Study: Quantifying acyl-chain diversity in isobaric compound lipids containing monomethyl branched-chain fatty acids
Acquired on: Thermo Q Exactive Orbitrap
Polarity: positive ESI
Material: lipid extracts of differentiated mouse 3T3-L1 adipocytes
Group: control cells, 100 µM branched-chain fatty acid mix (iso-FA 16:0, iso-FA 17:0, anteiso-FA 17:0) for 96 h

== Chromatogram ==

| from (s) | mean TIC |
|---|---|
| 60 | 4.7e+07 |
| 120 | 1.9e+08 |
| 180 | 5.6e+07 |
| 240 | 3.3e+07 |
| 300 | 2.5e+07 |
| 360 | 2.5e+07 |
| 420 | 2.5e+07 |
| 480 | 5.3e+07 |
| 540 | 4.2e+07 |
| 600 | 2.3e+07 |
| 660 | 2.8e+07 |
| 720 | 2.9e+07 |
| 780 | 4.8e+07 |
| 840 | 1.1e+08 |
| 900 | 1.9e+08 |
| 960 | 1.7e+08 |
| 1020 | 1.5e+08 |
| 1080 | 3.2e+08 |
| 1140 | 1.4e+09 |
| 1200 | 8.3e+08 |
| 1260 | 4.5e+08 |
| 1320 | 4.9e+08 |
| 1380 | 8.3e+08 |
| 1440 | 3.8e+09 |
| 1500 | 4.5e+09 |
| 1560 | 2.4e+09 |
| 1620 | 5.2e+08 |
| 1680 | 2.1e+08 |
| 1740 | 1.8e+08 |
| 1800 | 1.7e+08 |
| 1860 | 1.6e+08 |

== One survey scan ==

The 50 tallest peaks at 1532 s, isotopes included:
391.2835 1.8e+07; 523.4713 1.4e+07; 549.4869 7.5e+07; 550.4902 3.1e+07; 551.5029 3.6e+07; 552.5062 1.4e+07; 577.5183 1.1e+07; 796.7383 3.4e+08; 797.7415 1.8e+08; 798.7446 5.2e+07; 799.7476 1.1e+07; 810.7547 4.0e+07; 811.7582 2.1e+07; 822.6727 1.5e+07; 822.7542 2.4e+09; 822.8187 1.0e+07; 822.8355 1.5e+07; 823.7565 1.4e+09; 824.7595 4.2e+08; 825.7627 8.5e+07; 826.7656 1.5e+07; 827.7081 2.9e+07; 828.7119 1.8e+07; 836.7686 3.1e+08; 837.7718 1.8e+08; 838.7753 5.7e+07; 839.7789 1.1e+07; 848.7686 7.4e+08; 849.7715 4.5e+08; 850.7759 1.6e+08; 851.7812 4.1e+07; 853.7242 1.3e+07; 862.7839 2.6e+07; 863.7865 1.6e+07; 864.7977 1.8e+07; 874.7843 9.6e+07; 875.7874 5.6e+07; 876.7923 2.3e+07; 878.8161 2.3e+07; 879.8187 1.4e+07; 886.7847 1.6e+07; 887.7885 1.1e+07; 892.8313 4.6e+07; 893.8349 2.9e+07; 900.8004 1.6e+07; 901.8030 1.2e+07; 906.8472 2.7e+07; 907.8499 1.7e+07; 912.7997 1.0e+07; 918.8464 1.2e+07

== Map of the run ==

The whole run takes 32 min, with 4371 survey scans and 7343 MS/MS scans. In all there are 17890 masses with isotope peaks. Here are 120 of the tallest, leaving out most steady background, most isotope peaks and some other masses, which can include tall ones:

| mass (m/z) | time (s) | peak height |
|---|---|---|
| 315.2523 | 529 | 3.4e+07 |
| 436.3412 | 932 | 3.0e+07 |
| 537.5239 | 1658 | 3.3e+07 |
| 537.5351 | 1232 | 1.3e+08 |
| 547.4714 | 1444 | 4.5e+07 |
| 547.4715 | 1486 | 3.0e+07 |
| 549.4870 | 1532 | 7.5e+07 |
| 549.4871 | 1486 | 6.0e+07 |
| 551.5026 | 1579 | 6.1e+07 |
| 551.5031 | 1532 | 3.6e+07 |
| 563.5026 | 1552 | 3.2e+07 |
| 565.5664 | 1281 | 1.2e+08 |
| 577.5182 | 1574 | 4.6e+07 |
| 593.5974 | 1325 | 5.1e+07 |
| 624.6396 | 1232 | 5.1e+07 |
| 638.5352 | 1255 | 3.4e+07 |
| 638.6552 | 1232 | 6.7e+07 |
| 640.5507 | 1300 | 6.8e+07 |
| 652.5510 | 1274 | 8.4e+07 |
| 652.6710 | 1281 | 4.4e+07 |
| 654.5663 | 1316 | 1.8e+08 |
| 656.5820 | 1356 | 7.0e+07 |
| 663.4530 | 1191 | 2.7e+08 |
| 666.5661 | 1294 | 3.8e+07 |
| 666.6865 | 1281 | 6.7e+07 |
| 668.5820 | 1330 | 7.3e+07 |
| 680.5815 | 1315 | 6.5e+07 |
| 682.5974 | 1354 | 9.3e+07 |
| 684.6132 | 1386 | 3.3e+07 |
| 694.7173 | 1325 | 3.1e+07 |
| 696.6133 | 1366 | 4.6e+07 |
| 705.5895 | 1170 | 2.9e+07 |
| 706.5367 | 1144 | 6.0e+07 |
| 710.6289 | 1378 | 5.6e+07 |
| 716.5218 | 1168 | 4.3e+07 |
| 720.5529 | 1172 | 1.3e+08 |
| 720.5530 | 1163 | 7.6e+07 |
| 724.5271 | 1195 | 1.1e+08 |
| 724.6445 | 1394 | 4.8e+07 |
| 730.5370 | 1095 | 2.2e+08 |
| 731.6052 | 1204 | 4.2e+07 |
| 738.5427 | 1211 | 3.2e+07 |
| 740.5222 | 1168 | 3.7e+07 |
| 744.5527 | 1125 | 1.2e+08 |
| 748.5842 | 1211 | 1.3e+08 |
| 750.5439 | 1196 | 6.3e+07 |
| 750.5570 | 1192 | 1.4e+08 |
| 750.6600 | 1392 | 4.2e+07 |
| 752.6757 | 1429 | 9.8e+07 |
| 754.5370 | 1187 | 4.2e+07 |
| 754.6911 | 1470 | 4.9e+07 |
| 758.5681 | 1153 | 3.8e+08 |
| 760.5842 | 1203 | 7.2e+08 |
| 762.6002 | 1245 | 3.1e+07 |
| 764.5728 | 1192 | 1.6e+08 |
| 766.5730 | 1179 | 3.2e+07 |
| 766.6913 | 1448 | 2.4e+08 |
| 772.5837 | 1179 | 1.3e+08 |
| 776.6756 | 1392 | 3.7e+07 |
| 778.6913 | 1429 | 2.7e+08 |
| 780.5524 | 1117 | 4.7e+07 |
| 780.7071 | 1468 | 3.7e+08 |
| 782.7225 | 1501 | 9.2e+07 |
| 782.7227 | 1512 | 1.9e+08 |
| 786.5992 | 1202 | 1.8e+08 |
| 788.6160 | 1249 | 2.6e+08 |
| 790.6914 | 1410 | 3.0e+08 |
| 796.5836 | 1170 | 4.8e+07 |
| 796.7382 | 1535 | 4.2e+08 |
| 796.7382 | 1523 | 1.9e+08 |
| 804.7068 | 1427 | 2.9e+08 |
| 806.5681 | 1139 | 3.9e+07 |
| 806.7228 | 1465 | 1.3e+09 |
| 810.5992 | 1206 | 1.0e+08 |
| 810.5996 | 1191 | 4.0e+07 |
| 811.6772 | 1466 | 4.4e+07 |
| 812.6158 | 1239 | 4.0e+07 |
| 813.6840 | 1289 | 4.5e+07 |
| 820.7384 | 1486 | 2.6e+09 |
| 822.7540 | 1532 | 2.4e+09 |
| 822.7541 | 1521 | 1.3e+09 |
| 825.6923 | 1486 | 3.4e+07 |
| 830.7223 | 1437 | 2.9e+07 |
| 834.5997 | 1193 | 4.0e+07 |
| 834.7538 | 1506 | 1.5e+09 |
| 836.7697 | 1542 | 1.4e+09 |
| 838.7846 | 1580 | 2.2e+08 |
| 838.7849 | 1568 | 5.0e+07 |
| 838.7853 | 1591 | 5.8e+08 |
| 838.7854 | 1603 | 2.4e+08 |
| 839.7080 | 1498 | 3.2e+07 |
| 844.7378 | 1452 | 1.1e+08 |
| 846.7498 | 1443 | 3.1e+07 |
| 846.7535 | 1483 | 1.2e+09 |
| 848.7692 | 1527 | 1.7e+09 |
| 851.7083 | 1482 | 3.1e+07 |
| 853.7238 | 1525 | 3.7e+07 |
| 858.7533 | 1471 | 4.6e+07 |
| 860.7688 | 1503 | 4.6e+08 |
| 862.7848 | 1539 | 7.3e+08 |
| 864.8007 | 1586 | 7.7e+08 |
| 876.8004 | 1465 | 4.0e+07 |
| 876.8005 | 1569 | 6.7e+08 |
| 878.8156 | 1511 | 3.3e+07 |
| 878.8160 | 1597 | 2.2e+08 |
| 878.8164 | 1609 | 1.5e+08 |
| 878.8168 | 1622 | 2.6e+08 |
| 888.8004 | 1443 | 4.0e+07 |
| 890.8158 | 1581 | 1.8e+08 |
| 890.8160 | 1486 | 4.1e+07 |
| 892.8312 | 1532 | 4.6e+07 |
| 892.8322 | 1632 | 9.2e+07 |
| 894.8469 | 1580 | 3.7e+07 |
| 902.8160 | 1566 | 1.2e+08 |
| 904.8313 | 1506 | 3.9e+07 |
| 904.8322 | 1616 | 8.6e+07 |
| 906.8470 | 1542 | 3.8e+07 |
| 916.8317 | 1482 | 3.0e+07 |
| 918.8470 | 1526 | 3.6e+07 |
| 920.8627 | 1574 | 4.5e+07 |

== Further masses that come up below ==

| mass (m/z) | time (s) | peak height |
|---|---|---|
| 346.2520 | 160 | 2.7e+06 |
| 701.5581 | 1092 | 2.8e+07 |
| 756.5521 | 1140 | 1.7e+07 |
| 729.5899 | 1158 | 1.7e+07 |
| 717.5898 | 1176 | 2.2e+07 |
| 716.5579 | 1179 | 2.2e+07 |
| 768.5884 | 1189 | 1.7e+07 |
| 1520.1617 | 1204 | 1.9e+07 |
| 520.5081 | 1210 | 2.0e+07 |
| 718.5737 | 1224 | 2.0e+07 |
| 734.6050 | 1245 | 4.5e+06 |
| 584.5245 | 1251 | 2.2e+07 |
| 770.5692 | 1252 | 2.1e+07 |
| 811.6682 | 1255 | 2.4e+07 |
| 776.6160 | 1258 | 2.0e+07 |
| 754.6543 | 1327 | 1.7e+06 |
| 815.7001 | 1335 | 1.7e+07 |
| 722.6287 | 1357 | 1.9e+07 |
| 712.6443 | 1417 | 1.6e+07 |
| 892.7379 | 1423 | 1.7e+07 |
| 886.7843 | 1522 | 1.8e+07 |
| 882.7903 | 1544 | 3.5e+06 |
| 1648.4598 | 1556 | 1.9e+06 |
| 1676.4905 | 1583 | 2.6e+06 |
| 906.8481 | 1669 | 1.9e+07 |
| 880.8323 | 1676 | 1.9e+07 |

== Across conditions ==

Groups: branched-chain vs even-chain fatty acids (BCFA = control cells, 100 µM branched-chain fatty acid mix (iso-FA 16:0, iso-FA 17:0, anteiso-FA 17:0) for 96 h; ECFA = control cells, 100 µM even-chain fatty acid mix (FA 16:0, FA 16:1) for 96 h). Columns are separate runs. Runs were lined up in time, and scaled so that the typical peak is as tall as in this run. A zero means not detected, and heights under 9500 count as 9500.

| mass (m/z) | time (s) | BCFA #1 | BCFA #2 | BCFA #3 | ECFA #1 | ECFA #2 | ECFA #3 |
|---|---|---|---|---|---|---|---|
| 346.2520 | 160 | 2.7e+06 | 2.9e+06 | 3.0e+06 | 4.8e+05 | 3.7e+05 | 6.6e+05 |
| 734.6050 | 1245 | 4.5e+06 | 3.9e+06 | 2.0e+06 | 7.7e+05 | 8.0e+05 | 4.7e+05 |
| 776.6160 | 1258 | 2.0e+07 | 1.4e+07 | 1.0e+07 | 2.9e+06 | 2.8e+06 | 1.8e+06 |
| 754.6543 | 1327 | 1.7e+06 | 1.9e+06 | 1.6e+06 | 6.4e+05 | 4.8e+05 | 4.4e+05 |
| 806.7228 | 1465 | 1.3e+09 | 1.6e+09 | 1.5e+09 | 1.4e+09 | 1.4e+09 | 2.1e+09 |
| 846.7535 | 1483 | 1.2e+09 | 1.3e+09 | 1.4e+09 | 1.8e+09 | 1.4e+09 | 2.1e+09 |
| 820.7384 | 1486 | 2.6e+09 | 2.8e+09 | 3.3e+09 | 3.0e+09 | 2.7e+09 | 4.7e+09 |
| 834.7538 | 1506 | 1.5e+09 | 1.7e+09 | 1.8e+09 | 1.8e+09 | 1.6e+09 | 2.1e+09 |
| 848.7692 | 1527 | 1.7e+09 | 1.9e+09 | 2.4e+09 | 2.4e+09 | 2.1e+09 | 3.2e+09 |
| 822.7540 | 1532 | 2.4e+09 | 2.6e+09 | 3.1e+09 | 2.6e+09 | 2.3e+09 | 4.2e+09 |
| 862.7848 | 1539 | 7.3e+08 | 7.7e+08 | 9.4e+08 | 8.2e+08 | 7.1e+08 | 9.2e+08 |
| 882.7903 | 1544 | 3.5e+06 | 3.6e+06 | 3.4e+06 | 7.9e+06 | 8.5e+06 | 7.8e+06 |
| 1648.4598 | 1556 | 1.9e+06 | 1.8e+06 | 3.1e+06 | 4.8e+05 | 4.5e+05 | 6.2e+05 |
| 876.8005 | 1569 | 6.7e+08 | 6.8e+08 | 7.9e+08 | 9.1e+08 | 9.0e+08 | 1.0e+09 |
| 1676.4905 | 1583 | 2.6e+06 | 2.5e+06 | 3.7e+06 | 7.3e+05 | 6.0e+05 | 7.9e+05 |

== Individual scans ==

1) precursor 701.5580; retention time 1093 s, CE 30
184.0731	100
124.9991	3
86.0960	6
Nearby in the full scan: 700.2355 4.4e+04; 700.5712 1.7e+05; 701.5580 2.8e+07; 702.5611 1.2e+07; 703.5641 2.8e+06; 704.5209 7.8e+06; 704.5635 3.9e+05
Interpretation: Level 3: SM 34:2;O2 | C39H77N2O6P | [M+H]+.
Assigned peaks: m/z 86.0960 C5H12N+; m/z 184.0731 C5H15NO4P+

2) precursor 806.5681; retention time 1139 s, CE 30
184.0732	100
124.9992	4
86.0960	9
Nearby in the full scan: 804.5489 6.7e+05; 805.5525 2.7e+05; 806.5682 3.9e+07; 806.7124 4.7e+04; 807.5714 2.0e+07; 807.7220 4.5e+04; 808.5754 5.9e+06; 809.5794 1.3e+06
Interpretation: [M+H]+ of PC 38:6, C46H80NO8P. (p = 0.98).
Assigned peaks: m/z 86.0960 C5H12N+; m/z 184.0732 C5H15NO4P+

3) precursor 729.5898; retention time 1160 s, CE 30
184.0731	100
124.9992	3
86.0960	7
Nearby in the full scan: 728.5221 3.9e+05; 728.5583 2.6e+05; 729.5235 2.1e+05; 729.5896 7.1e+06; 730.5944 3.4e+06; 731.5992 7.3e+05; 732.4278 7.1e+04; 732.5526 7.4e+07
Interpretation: [M+H]+ of SM 36:2;O2, C41H81N2O6P. (p = 0.97).
Assigned peaks: m/z 86.0960 C5H12N+; m/z 184.0731 C5H15NO4P+

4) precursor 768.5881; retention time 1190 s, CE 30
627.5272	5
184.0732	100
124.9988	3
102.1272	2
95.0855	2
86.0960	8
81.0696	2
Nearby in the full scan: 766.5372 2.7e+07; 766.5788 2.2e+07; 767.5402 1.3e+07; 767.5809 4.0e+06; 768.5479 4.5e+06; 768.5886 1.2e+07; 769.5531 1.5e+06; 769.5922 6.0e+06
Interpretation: Level 3: PC O-36:4 | C44H82NO7P | [M+H]+. Sum composition; the individual chains are not resolved.
Assigned peaks: m/z 86.0960 C5H12N+; m/z 184.0732 C5H15NO4P+

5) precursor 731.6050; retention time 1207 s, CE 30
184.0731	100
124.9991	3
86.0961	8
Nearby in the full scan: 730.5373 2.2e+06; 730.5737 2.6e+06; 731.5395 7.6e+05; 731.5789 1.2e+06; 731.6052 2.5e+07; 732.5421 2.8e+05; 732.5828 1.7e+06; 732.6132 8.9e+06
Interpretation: SM 36:1;O2, C41H83N2O6P, [M+H]+; sphingomyelin by its class-specific fragments. Only the total of carbons and double bonds is known.
Assigned peaks: m/z 86.0961 C5H12N+; m/z 184.0731 C5H15NO4P+

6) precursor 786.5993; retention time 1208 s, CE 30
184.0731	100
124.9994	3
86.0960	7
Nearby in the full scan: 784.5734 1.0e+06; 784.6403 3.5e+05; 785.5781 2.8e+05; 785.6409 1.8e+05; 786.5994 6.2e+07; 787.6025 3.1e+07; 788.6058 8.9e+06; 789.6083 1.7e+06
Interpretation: Level 3: PC 36:2 | C44H84NO8P | [M+H]+. Only the total of carbons and double bonds is known.
Assigned peaks: m/z 86.0960 C5H12N+; m/z 184.0731 C5H15NO4P+

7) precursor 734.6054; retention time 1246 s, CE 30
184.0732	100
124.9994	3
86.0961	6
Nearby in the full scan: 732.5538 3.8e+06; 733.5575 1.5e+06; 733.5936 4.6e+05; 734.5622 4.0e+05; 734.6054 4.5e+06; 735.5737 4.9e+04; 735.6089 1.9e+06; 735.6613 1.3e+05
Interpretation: Level 3: PC O-33:0 | C41H84NO7P | [M+H]+.
Assigned peaks: m/z 86.0961 C5H12N+; m/z 184.0732 C5H15NO4P+

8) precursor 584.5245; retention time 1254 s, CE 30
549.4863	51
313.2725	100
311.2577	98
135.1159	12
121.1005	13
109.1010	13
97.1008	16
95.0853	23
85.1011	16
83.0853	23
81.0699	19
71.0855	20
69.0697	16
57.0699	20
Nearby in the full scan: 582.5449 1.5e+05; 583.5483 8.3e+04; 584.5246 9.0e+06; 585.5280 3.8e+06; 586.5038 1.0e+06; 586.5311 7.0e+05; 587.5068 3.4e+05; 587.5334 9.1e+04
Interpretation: diacylglycerol; DG 16:0_16:1; C35H66O5; [M+NH4]+.
Assigned peaks: m/z 57.0699 C4H9+; m/z 69.0697 C5H9+; m/z 71.0855 C5H11+; m/z 81.0699 C6H9+; m/z 83.0853 C6H11+; m/z 85.1011 C6H13+; m/z 95.0853 C7H11+; m/z 97.1008 C7H13+; m/z 109.1010 C8H13+; m/z 121.1005 C9H13+; m/z 135.1159 C10H15+; m/z 311.2577 C19H35O3+; m/z 313.2725 C19H37O3+; m/z 549.4863 C35H65O4+ (H2O + NH3 lost)

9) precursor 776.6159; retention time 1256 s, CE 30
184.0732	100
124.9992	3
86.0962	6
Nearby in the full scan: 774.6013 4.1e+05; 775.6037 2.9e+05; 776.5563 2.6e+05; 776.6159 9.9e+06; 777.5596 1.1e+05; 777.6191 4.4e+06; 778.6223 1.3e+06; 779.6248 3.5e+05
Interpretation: Level 3: PC 35:0 | C43H86NO8P | [M+H]+. Only the total of carbons and double bonds is known.
Assigned peaks: m/z 86.0962 C5H12N+; m/z 184.0732 C5H15NO4P+

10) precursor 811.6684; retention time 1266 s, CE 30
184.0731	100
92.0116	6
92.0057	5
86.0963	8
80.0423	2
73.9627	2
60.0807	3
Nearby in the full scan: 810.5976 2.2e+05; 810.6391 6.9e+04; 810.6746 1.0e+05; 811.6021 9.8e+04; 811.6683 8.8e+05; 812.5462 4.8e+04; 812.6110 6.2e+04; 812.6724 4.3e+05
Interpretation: Level 3: SM 42:3;O2 | C47H91N2O6P | [M+H]+. Sum composition; the individual chains are not resolved.
Assigned peaks: m/z 86.0963 C5H12N+; m/z 184.0731 C5H15NO4P+

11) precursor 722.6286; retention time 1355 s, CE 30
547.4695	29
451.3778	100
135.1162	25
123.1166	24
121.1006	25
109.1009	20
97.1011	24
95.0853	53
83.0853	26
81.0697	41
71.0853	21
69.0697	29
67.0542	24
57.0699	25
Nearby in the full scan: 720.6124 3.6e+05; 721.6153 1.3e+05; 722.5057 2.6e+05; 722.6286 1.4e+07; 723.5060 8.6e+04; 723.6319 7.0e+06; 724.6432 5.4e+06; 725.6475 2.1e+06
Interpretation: Level 3: TG 41:2 | C44H80O6 | [M+NH4]+. Only the total of carbons and double bonds is known.
Assigned peaks: m/z 57.0699 C4H9+; m/z 67.0542 C5H7+; m/z 69.0697 C5H9+; m/z 71.0853 C5H11+; m/z 81.0697 C6H9+; m/z 83.0853 C6H11+; m/z 95.0853 C7H11+; m/z 97.1011 C7H13+; m/z 109.1009 C8H13+; m/z 121.1006 C9H13+; m/z 123.1166 C9H15+; m/z 135.1162 C10H15+; m/z 451.3778 C28H51O4+; m/z 547.4695 C35H63O4+

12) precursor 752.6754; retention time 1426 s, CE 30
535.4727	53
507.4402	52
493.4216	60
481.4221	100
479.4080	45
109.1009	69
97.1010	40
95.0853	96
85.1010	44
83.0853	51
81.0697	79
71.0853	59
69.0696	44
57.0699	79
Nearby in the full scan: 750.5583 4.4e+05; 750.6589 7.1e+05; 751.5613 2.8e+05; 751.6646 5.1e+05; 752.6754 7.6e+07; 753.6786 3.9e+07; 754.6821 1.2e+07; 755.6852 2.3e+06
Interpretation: Lipid: TG 43:1 (C46H86O6, [M+NH4]+). Sum composition; the individual chains are not resolved.
Assigned peaks: m/z 57.0699 C4H9+; m/z 69.0696 C5H9+; m/z 71.0853 C5H11+; m/z 81.0697 C6H9+; m/z 83.0853 C6H11+; m/z 85.1010 C6H13+; m/z 95.0853 C7H11+; m/z 97.1010 C7H13+; m/z 109.1009 C8H13+; m/z 479.4080 C30H55O4+; m/z 507.4402 C32H59O4+

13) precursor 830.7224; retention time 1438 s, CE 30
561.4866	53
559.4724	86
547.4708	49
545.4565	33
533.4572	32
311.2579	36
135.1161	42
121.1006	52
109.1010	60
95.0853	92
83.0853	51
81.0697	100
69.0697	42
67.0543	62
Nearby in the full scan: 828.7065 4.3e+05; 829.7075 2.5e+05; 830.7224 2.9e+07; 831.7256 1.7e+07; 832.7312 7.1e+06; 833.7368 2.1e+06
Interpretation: Lipid: TG 49:4 (C52H92O6, [M+NH4]+). Sum composition; the individual chains are not resolved.
Assigned peaks: m/z 67.0543 C5H7+; m/z 69.0697 C5H9+; m/z 81.0697 C6H9+; m/z 83.0853 C6H11+; m/z 95.0853 C7H11+; m/z 109.1010 C8H13+; m/z 121.1006 C9H13+; m/z 135.1161 C10H15+; m/z 311.2579 C19H35O3+; m/z 545.4565 C35H61O4+; m/z 547.4708 C35H63O4+; m/z 559.4724 C36H63O4+; m/z 561.4866 C36H65O4+

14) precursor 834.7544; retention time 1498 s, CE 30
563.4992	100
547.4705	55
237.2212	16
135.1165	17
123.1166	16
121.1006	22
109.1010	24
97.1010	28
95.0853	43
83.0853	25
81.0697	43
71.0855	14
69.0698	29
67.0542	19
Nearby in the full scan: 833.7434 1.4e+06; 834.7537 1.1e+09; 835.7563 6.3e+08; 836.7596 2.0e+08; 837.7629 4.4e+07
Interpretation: [M+NH4]+ of TG 49:2, C52H96O6 (rule-based lipid annotation).
Assigned peaks: m/z 67.0542 C5H7+; m/z 69.0698 C5H9+; m/z 71.0855 C5H11+; m/z 81.0697 C6H9+; m/z 83.0853 C6H11+; m/z 95.0853 C7H11+; m/z 97.1010 C7H13+; m/z 109.1010 C8H13+; m/z 121.1006 C9H13+; m/z 123.1166 C9H15+; m/z 135.1165 C10H15+; m/z 237.2212 C16H29O+; m/z 547.4705 C35H63O4+

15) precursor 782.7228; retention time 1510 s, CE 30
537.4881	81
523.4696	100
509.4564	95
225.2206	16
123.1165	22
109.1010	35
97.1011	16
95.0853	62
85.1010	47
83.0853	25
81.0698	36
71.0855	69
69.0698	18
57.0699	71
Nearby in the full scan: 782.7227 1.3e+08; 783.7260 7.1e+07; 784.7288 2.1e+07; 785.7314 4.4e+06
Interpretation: Lipid: TG 45:0 (C48H92O6, [M+NH4]+).
Assigned peaks: m/z 57.0699 C4H9+; m/z 69.0698 C5H9+; m/z 71.0855 C5H11+; m/z 81.0698 C6H9+; m/z 83.0853 C6H11+; m/z 85.1010 C6H13+; m/z 95.0853 C7H11+; m/z 97.1011 C7H13+; m/z 109.1010 C8H13+; m/z 123.1165 C9H15+; m/z 225.2206 C15H29O+; m/z 509.4564 C32H61O4+; m/z 523.4696 C33H63O4+; m/z 537.4881 C34H65O4+

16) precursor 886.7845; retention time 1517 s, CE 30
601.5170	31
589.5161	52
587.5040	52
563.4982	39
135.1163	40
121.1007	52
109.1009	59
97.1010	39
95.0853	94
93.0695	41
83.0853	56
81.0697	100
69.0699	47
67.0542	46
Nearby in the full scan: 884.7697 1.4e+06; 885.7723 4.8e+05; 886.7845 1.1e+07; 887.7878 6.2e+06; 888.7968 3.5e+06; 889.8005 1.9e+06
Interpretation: triacylglycerol; TG 53:4; C56H100O6; [M+NH4]+.
Assigned peaks: m/z 67.0542 C5H7+; m/z 69.0699 C5H9+; m/z 81.0697 C6H9+; m/z 83.0853 C6H11+; m/z 93.0695 C7H9+; m/z 95.0853 C7H11+; m/z 97.1010 C7H13+; m/z 109.1009 C8H13+; m/z 121.1007 C9H13+; m/z 135.1163 C10H15+; m/z 587.5040 C38H67O4+; m/z 589.5161 C38H69O4+; m/z 601.5170 C39H69O4+

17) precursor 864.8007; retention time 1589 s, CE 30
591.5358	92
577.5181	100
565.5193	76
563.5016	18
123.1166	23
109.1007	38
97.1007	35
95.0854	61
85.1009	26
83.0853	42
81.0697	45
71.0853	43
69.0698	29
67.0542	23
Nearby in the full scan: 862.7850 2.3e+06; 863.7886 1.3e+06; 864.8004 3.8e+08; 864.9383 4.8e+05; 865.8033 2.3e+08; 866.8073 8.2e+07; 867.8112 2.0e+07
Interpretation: [M+NH4]+ of TG 51:1, C54H102O6 (rule-based lipid annotation). Only the total of carbons and double bonds is known.
Assigned peaks: m/z 67.0542 C5H7+; m/z 69.0698 C5H9+; m/z 71.0853 C5H11+; m/z 81.0697 C6H9+; m/z 83.0853 C6H11+; m/z 85.1009 C6H13+; m/z 95.0854 C7H11+; m/z 97.1007 C7H13+; m/z 109.1007 C8H13+; m/z 123.1166 C9H15+; m/z 563.5016 C36H67O4+; m/z 565.5193 C36H69O4+; m/z 577.5181 C37H69O4+

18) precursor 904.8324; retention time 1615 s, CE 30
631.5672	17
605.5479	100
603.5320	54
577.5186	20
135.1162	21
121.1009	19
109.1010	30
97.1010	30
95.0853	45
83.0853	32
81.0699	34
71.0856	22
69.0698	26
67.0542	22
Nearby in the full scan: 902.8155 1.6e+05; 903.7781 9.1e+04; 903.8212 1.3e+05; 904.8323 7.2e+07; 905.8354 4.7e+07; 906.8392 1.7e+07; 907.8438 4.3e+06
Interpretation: Level 3: TG 54:2 | C57H106O6 | [M+NH4]+.
Assigned peaks: m/z 67.0542 C5H7+; m/z 69.0698 C5H9+; m/z 71.0856 C5H11+; m/z 81.0699 C6H9+; m/z 83.0853 C6H11+; m/z 95.0853 C7H11+; m/z 97.1010 C7H13+; m/z 109.1010 C8H13+; m/z 121.1009 C9H13+; m/z 135.1162 C10H15+; m/z 577.5186 C37H69O4+; m/z 603.5320 C39H71O4+; m/z 605.5479 C39H73O4+

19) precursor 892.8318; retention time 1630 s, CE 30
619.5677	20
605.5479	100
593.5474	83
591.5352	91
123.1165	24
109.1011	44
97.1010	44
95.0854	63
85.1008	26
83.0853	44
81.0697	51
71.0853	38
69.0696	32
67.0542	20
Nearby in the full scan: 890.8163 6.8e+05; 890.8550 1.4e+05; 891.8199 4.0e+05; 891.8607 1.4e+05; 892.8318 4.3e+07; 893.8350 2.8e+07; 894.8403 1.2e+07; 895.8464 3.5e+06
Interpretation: triacylglycerol; TG 53:1; C56H106O6; [M+NH4]+. Sum composition; the individual chains are not resolved.
Assigned peaks: m/z 67.0542 C5H7+; m/z 69.0696 C5H9+; m/z 71.0853 C5H11+; m/z 81.0697 C6H9+; m/z 83.0853 C6H11+; m/z 85.1008 C6H13+; m/z 95.0854 C7H11+; m/z 97.1010 C7H13+; m/z 109.1011 C8H13+; m/z 123.1165 C9H15+; m/z 591.5352 C38H71O4+; m/z 593.5474 C38H73O4+; m/z 605.5479 C39H73O4+

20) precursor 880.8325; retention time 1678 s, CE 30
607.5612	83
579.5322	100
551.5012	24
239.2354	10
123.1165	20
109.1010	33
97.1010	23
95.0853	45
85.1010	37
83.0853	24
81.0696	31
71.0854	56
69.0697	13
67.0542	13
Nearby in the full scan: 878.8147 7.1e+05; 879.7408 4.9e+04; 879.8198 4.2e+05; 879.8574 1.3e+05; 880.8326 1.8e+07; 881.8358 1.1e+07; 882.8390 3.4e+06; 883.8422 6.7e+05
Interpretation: [M+NH4]+ of TG 52:0, C55H106O6 (rule-based lipid annotation).
Assigned peaks: m/z 67.0542 C5H7+; m/z 69.0697 C5H9+; m/z 71.0854 C5H11+; m/z 81.0696 C6H9+; m/z 83.0853 C6H11+; m/z 85.1010 C6H13+; m/z 95.0853 C7H11+; m/z 97.1010 C7H13+; m/z 109.1010 C8H13+; m/z 123.1165 C9H15+; m/z 239.2354 C16H31O+; m/z 551.5012 C35H67O4+; m/z 579.5322 C37H71O4+

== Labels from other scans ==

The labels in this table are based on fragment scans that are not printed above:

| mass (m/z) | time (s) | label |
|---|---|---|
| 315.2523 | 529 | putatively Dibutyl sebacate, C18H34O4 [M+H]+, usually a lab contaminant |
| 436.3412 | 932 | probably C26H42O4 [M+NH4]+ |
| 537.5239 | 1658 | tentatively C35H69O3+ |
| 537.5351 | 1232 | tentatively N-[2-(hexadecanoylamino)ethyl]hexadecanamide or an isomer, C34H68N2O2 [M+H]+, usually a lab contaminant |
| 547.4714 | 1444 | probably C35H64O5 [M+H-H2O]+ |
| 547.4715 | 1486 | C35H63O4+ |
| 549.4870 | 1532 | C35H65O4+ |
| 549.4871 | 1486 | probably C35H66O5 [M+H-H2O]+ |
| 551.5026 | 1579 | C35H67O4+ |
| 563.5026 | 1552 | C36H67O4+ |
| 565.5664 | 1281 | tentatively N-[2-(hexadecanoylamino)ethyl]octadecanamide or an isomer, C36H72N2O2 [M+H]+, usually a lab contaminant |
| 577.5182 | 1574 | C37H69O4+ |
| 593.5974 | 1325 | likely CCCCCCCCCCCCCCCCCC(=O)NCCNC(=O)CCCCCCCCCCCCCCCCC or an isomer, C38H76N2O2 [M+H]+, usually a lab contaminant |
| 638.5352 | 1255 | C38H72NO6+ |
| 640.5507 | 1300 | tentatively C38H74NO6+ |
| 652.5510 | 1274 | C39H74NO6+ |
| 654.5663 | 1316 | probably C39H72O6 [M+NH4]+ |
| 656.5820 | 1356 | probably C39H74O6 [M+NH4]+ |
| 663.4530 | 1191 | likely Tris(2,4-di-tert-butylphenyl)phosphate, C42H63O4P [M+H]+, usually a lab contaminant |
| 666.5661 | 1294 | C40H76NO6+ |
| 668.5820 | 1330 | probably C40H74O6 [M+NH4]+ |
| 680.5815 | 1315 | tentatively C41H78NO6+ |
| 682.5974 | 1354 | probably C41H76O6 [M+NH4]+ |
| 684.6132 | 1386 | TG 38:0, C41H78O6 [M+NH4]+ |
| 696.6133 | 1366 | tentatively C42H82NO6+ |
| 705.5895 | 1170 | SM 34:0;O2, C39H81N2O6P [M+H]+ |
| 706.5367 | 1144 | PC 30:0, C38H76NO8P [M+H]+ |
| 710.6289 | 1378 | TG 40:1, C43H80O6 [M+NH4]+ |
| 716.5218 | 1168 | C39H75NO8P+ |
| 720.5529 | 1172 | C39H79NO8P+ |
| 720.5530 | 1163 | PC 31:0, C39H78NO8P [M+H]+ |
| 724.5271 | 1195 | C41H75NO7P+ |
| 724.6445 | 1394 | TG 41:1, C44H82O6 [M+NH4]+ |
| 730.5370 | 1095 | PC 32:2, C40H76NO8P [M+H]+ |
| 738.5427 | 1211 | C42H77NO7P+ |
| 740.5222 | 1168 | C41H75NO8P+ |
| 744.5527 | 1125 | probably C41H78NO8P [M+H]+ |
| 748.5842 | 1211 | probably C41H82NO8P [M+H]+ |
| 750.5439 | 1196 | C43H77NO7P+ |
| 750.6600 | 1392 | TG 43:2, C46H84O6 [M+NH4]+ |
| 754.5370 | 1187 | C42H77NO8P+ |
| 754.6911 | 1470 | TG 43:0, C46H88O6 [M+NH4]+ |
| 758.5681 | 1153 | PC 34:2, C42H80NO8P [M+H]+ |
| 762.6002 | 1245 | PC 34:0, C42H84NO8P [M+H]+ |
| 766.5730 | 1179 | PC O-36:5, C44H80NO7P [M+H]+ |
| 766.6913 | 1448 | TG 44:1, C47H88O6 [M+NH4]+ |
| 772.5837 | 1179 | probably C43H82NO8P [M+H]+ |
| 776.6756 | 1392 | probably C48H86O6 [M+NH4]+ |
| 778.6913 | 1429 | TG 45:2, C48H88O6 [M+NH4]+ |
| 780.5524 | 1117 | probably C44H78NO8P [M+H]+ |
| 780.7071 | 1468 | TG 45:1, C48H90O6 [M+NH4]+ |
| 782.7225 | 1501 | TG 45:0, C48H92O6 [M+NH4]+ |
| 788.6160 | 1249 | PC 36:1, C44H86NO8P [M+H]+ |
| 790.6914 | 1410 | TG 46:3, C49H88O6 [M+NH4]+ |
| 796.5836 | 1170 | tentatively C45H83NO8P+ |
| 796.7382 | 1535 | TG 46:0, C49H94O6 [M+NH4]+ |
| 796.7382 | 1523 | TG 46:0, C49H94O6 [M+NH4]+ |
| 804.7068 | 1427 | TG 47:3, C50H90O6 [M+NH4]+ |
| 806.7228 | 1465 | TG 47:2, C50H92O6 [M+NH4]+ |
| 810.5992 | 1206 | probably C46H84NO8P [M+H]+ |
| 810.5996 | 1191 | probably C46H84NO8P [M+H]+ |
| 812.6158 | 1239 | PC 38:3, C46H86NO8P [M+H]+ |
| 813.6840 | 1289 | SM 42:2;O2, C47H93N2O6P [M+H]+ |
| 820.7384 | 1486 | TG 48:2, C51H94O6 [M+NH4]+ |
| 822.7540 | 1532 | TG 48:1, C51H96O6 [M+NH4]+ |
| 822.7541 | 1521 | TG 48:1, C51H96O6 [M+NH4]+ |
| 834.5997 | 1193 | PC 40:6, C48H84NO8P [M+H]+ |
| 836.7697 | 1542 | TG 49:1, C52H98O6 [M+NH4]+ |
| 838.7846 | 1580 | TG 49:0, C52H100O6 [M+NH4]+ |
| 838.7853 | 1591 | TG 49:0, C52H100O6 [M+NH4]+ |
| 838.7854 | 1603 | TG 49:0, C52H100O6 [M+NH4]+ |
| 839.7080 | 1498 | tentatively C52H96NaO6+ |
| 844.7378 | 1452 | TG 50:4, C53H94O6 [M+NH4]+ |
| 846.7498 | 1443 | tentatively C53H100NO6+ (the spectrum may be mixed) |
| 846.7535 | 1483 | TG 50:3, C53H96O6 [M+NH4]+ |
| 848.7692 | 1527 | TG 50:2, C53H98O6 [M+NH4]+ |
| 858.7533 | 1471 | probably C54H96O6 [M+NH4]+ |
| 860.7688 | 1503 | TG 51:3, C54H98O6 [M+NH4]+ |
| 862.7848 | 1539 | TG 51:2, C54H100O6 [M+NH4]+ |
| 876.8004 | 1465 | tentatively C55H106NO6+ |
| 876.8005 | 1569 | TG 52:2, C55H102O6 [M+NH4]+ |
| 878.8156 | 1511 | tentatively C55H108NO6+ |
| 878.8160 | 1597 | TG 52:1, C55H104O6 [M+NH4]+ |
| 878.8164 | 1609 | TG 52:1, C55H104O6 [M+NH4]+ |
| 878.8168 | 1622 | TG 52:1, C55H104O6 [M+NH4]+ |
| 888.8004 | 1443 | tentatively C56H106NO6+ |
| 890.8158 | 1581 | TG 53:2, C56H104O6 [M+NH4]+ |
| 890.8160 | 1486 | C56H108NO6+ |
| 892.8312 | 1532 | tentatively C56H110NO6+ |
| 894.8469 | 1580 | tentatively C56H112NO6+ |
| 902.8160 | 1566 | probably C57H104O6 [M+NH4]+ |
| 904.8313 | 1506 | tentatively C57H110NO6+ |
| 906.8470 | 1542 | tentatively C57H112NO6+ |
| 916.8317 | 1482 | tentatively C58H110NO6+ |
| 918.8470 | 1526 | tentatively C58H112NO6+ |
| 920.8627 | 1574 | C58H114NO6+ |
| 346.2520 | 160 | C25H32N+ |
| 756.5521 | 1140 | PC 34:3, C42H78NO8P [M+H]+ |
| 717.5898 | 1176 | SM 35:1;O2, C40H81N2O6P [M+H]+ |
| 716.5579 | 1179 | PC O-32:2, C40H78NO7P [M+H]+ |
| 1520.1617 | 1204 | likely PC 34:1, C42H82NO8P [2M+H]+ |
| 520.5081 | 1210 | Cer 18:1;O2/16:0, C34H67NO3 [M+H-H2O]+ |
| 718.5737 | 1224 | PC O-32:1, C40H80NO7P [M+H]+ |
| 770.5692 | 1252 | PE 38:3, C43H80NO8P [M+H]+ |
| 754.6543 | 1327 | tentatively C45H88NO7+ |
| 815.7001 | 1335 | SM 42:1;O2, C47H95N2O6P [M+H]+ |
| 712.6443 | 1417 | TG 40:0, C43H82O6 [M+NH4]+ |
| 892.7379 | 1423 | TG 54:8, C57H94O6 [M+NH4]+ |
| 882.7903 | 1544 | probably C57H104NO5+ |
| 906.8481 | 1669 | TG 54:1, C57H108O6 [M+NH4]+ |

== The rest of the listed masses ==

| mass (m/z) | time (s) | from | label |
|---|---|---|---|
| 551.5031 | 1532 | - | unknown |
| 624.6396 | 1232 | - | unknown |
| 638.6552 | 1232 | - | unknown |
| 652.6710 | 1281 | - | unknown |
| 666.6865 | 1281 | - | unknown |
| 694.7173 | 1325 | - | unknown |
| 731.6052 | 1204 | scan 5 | SM 36:1;O2, C41H83N2O6P [M+H]+ |
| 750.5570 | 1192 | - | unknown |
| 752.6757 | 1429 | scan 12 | TG 43:1, C46H86O6 [M+NH4]+ |
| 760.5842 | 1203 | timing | probably [M+H]+ of the molecule that gives 1520.1617 (likely PC 34:1) |
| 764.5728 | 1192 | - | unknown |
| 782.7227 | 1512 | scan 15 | TG 45:0, C48H92O6 [M+NH4]+ |
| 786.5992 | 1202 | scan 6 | PC 36:2, C44H84NO8P [M+H]+ |
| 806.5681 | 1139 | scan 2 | PC 38:6, C46H80NO8P [M+H]+ |
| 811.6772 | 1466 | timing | probably [M+Na]+ of the molecule that gives 806.7228 (TG 47:2) |
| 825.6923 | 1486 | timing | probably [M+Na]+ of the molecule that gives 820.7384 (TG 48:2) |
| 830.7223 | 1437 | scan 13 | TG 49:4, C52H92O6 [M+NH4]+ |
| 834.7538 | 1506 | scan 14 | TG 49:2, C52H96O6 [M+NH4]+ |
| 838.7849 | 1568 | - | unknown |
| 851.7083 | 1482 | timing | probably [M+Na]+ of the molecule that gives 846.7535 (TG 50:3) |
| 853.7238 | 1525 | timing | probably [M+Na]+ of the molecule that gives 848.7692 (TG 50:2) |
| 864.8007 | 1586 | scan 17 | TG 51:1, C54H102O6 [M+NH4]+ |
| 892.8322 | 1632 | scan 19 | TG 53:1, C56H106O6 [M+NH4]+ |
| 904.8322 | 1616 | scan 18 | TG 54:2, C57H106O6 [M+NH4]+ |
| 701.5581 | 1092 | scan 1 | SM 34:2;O2, C39H77N2O6P [M+H]+ |
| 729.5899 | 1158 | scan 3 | SM 36:2;O2, C41H81N2O6P [M+H]+ |
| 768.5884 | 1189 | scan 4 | PC O-36:4, C44H82NO7P [M+H]+ |
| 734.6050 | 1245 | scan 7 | PC O-33:0, C41H84NO7P [M+H]+ |
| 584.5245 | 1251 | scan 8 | DG 16:0_16:1, C35H66O5 [M+NH4]+ |
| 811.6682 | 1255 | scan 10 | SM 42:3;O2, C47H91N2O6P [M+H]+ |
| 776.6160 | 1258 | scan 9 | PC 35:0, C43H86NO8P [M+H]+ |
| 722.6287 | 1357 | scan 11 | TG 41:2, C44H80O6 [M+NH4]+ |
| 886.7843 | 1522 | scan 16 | TG 53:4, C56H100O6 [M+NH4]+ |
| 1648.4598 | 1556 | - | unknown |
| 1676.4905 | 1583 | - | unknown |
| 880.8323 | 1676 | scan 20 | TG 52:0, C55H106O6 [M+NH4]+ |

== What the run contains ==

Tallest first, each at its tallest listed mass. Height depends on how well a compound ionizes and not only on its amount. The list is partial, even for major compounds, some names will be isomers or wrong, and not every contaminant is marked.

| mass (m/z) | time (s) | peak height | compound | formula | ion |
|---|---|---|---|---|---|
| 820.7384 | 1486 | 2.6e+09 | TG 48:2 | C51H94O6 | [M+NH4]+ |
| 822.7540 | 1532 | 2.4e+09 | TG 48:1 | C51H96O6 | [M+NH4]+ |
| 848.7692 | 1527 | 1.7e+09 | TG 50:2 | C53H98O6 | [M+NH4]+ |
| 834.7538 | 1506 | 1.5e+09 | TG 49:2 | C52H96O6 | [M+NH4]+ |
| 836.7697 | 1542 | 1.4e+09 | TG 49:1 | C52H98O6 | [M+NH4]+ |
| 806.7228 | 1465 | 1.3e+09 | TG 47:2 | C50H92O6 | [M+NH4]+ |
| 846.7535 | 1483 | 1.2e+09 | TG 50:3 | C53H96O6 | [M+NH4]+ |
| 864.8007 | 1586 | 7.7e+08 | TG 51:1 | C54H102O6 | [M+NH4]+ |
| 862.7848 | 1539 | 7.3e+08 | TG 51:2 | C54H100O6 | [M+NH4]+ |
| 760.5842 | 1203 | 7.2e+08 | likely PC 34:1 | C42H82NO8P | probably [M+H]+ |
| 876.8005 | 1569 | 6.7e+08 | TG 52:2 | C55H102O6 | [M+NH4]+ |
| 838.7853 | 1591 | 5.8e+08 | TG 49:0 | C52H100O6 | [M+NH4]+ |
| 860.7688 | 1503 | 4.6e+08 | TG 51:3 | C54H98O6 | [M+NH4]+ |
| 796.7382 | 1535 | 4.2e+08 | TG 46:0 | C49H94O6 | [M+NH4]+ |
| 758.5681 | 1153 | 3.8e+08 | PC 34:2 | C42H80NO8P | [M+H]+ |
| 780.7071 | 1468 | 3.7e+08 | TG 45:1 | C48H90O6 | [M+NH4]+ |
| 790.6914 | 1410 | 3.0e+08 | TG 46:3 | C49H88O6 | [M+NH4]+ |
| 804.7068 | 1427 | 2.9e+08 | TG 47:3 | C50H90O6 | [M+NH4]+ |
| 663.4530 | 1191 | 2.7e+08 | likely Tris(2,4-di-tert-butylphenyl)phosphate, usually a lab contaminant | C42H63O4P | [M+H]+ |
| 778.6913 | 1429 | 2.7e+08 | TG 45:2 | C48H88O6 | [M+NH4]+ |
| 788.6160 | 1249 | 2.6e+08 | PC 36:1 | C44H86NO8P | [M+H]+ |
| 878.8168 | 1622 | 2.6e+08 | TG 52:1 | C55H104O6 | [M+NH4]+ |
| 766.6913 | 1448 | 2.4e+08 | TG 44:1 | C47H88O6 | [M+NH4]+ |
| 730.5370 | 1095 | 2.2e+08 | PC 32:2 | C40H76NO8P | [M+H]+ |
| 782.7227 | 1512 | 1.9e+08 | TG 45:0 | C48H92O6 | [M+NH4]+ |
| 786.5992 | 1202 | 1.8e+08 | PC 36:2 | C44H84NO8P | [M+H]+ |
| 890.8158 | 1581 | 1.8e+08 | TG 53:2 | C56H104O6 | [M+NH4]+ |
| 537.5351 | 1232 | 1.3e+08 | tentatively N-[2-(hexadecanoylamino)ethyl]hexadecanamide or an isomer, usually a lab contaminant | C34H68N2O2 | [M+H]+ |
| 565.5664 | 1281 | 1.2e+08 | tentatively N-[2-(hexadecanoylamino)ethyl]octadecanamide or an isomer, usually a lab contaminant | C36H72N2O2 | [M+H]+ |
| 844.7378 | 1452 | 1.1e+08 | TG 50:4 | C53H94O6 | [M+NH4]+ |
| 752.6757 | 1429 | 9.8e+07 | TG 43:1 | C46H86O6 | [M+NH4]+ |
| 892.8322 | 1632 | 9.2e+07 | TG 53:1 | C56H106O6 | [M+NH4]+ |
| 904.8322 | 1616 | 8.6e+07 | TG 54:2 | C57H106O6 | [M+NH4]+ |
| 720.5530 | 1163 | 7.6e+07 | PC 31:0 | C39H78NO8P | [M+H]+ |
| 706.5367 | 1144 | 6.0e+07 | PC 30:0 | C38H76NO8P | [M+H]+ |
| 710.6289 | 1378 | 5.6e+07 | TG 40:1 | C43H80O6 | [M+NH4]+ |
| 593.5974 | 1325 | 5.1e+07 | likely CCCCCCCCCCCCCCCCCC(=O)NCCNC(=O)CCCCCCCCCCCCCCCCC or an isomer, usually a lab contaminant | C38H76N2O2 | [M+H]+ |
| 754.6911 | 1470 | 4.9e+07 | TG 43:0 | C46H88O6 | [M+NH4]+ |
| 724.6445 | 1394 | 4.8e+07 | TG 41:1 | C44H82O6 | [M+NH4]+ |
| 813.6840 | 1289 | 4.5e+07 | SM 42:2;O2 | C47H93N2O6P | [M+H]+ |
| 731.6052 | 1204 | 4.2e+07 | SM 36:1;O2 | C41H83N2O6P | [M+H]+ |
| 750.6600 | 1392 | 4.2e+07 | TG 43:2 | C46H84O6 | [M+NH4]+ |
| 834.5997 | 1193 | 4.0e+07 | PC 40:6 | C48H84NO8P | [M+H]+ |
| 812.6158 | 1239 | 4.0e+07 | PC 38:3 | C46H86NO8P | [M+H]+ |
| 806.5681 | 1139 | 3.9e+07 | PC 38:6 | C46H80NO8P | [M+H]+ |
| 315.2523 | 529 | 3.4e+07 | putatively Dibutyl sebacate, usually a lab contaminant | C18H34O4 | [M+H]+ |
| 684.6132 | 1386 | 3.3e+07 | TG 38:0 | C41H78O6 | [M+NH4]+ |
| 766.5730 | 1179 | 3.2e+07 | PC O-36:5 | C44H80NO7P | [M+H]+ |
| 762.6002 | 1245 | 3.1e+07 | PC 34:0 | C42H84NO8P | [M+H]+ |
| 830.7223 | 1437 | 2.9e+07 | TG 49:4 | C52H92O6 | [M+NH4]+ |
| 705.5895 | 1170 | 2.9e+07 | SM 34:0;O2 | C39H81N2O6P | [M+H]+ |
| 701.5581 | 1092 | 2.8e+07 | SM 34:2;O2 | C39H77N2O6P | [M+H]+ |
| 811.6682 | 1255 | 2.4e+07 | SM 42:3;O2 | C47H91N2O6P | [M+H]+ |
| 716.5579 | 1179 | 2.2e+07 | PC O-32:2 | C40H78NO7P | [M+H]+ |
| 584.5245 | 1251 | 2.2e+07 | DG 16:0_16:1 | C35H66O5 | [M+NH4]+ |
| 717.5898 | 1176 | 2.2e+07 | SM 35:1;O2 | C40H81N2O6P | [M+H]+ |
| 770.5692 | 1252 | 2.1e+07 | PE 38:3 | C43H80NO8P | [M+H]+ |
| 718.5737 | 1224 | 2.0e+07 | PC O-32:1 | C40H80NO7P | [M+H]+ |
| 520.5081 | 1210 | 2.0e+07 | Cer 18:1;O2/16:0 | C34H67NO3 | [M+H-H2O]+ |
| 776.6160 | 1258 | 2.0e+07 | PC 35:0 | C43H86NO8P | [M+H]+ |
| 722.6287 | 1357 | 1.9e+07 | TG 41:2 | C44H80O6 | [M+NH4]+ |
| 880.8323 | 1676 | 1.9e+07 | TG 52:0 | C55H106O6 | [M+NH4]+ |
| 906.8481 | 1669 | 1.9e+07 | TG 54:1 | C57H108O6 | [M+NH4]+ |
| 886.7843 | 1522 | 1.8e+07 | TG 53:4 | C56H100O6 | [M+NH4]+ |
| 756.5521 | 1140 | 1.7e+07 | PC 34:3 | C42H78NO8P | [M+H]+ |
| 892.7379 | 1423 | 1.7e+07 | TG 54:8 | C57H94O6 | [M+NH4]+ |
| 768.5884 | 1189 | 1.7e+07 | PC O-36:4 | C44H82NO7P | [M+H]+ |
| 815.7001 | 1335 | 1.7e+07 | SM 42:1;O2 | C47H95N2O6P | [M+H]+ |
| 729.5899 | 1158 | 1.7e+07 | SM 36:2;O2 | C41H81N2O6P | [M+H]+ |
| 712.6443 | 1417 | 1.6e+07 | TG 40:0 | C43H82O6 | [M+NH4]+ |

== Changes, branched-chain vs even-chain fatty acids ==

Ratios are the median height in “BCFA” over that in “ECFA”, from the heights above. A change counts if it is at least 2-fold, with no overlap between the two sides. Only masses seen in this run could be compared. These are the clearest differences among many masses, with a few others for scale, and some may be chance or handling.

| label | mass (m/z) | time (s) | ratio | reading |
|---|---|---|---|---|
| C25H32N+ | 346.2520 | 160 | 6 | more in BCFA |
| PC O-33:0, C41H84NO7P [M+H]+ | 734.6050 | 1245 | 5.1 | more in BCFA |
| PC 35:0, C43H86NO8P [M+H]+ | 776.6160 | 1258 | 5 | more in BCFA |
| unknown | 1648.4598 | 1556 | 3.96 | more in BCFA |
| unknown | 1676.4905 | 1583 | 3.6 | more in BCFA |
| tentatively C45H88NO7+ | 754.6543 | 1327 | 3.5 | more in BCFA |
| TG 47:2, C50H92O6 [M+NH4]+ | 806.7228 | 1465 | 1.1 | not clearly different |
| TG 48:1, C51H96O6 [M+NH4]+ | 822.7540 | 1532 | 1 | not clearly different |
| TG 49:2, C52H96O6 [M+NH4]+ | 834.7538 | 1506 | 0.94 | not clearly different |
| TG 51:2, C54H100O6 [M+NH4]+ | 862.7848 | 1539 | 0.94 | not clearly different |
| TG 48:2, C51H94O6 [M+NH4]+ | 820.7384 | 1486 | 0.93 | not clearly different |
| TG 50:2, C53H98O6 [M+NH4]+ | 848.7692 | 1527 | 0.79 | not clearly different |
| TG 52:2, C55H102O6 [M+NH4]+ | 876.8005 | 1569 | 0.75 | not clearly different |
| TG 50:3, C53H96O6 [M+NH4]+ | 846.7535 | 1483 | 0.72 | not clearly different |
| probably C57H104NO5+ | 882.7903 | 1544 | 0.44 | less in BCFA |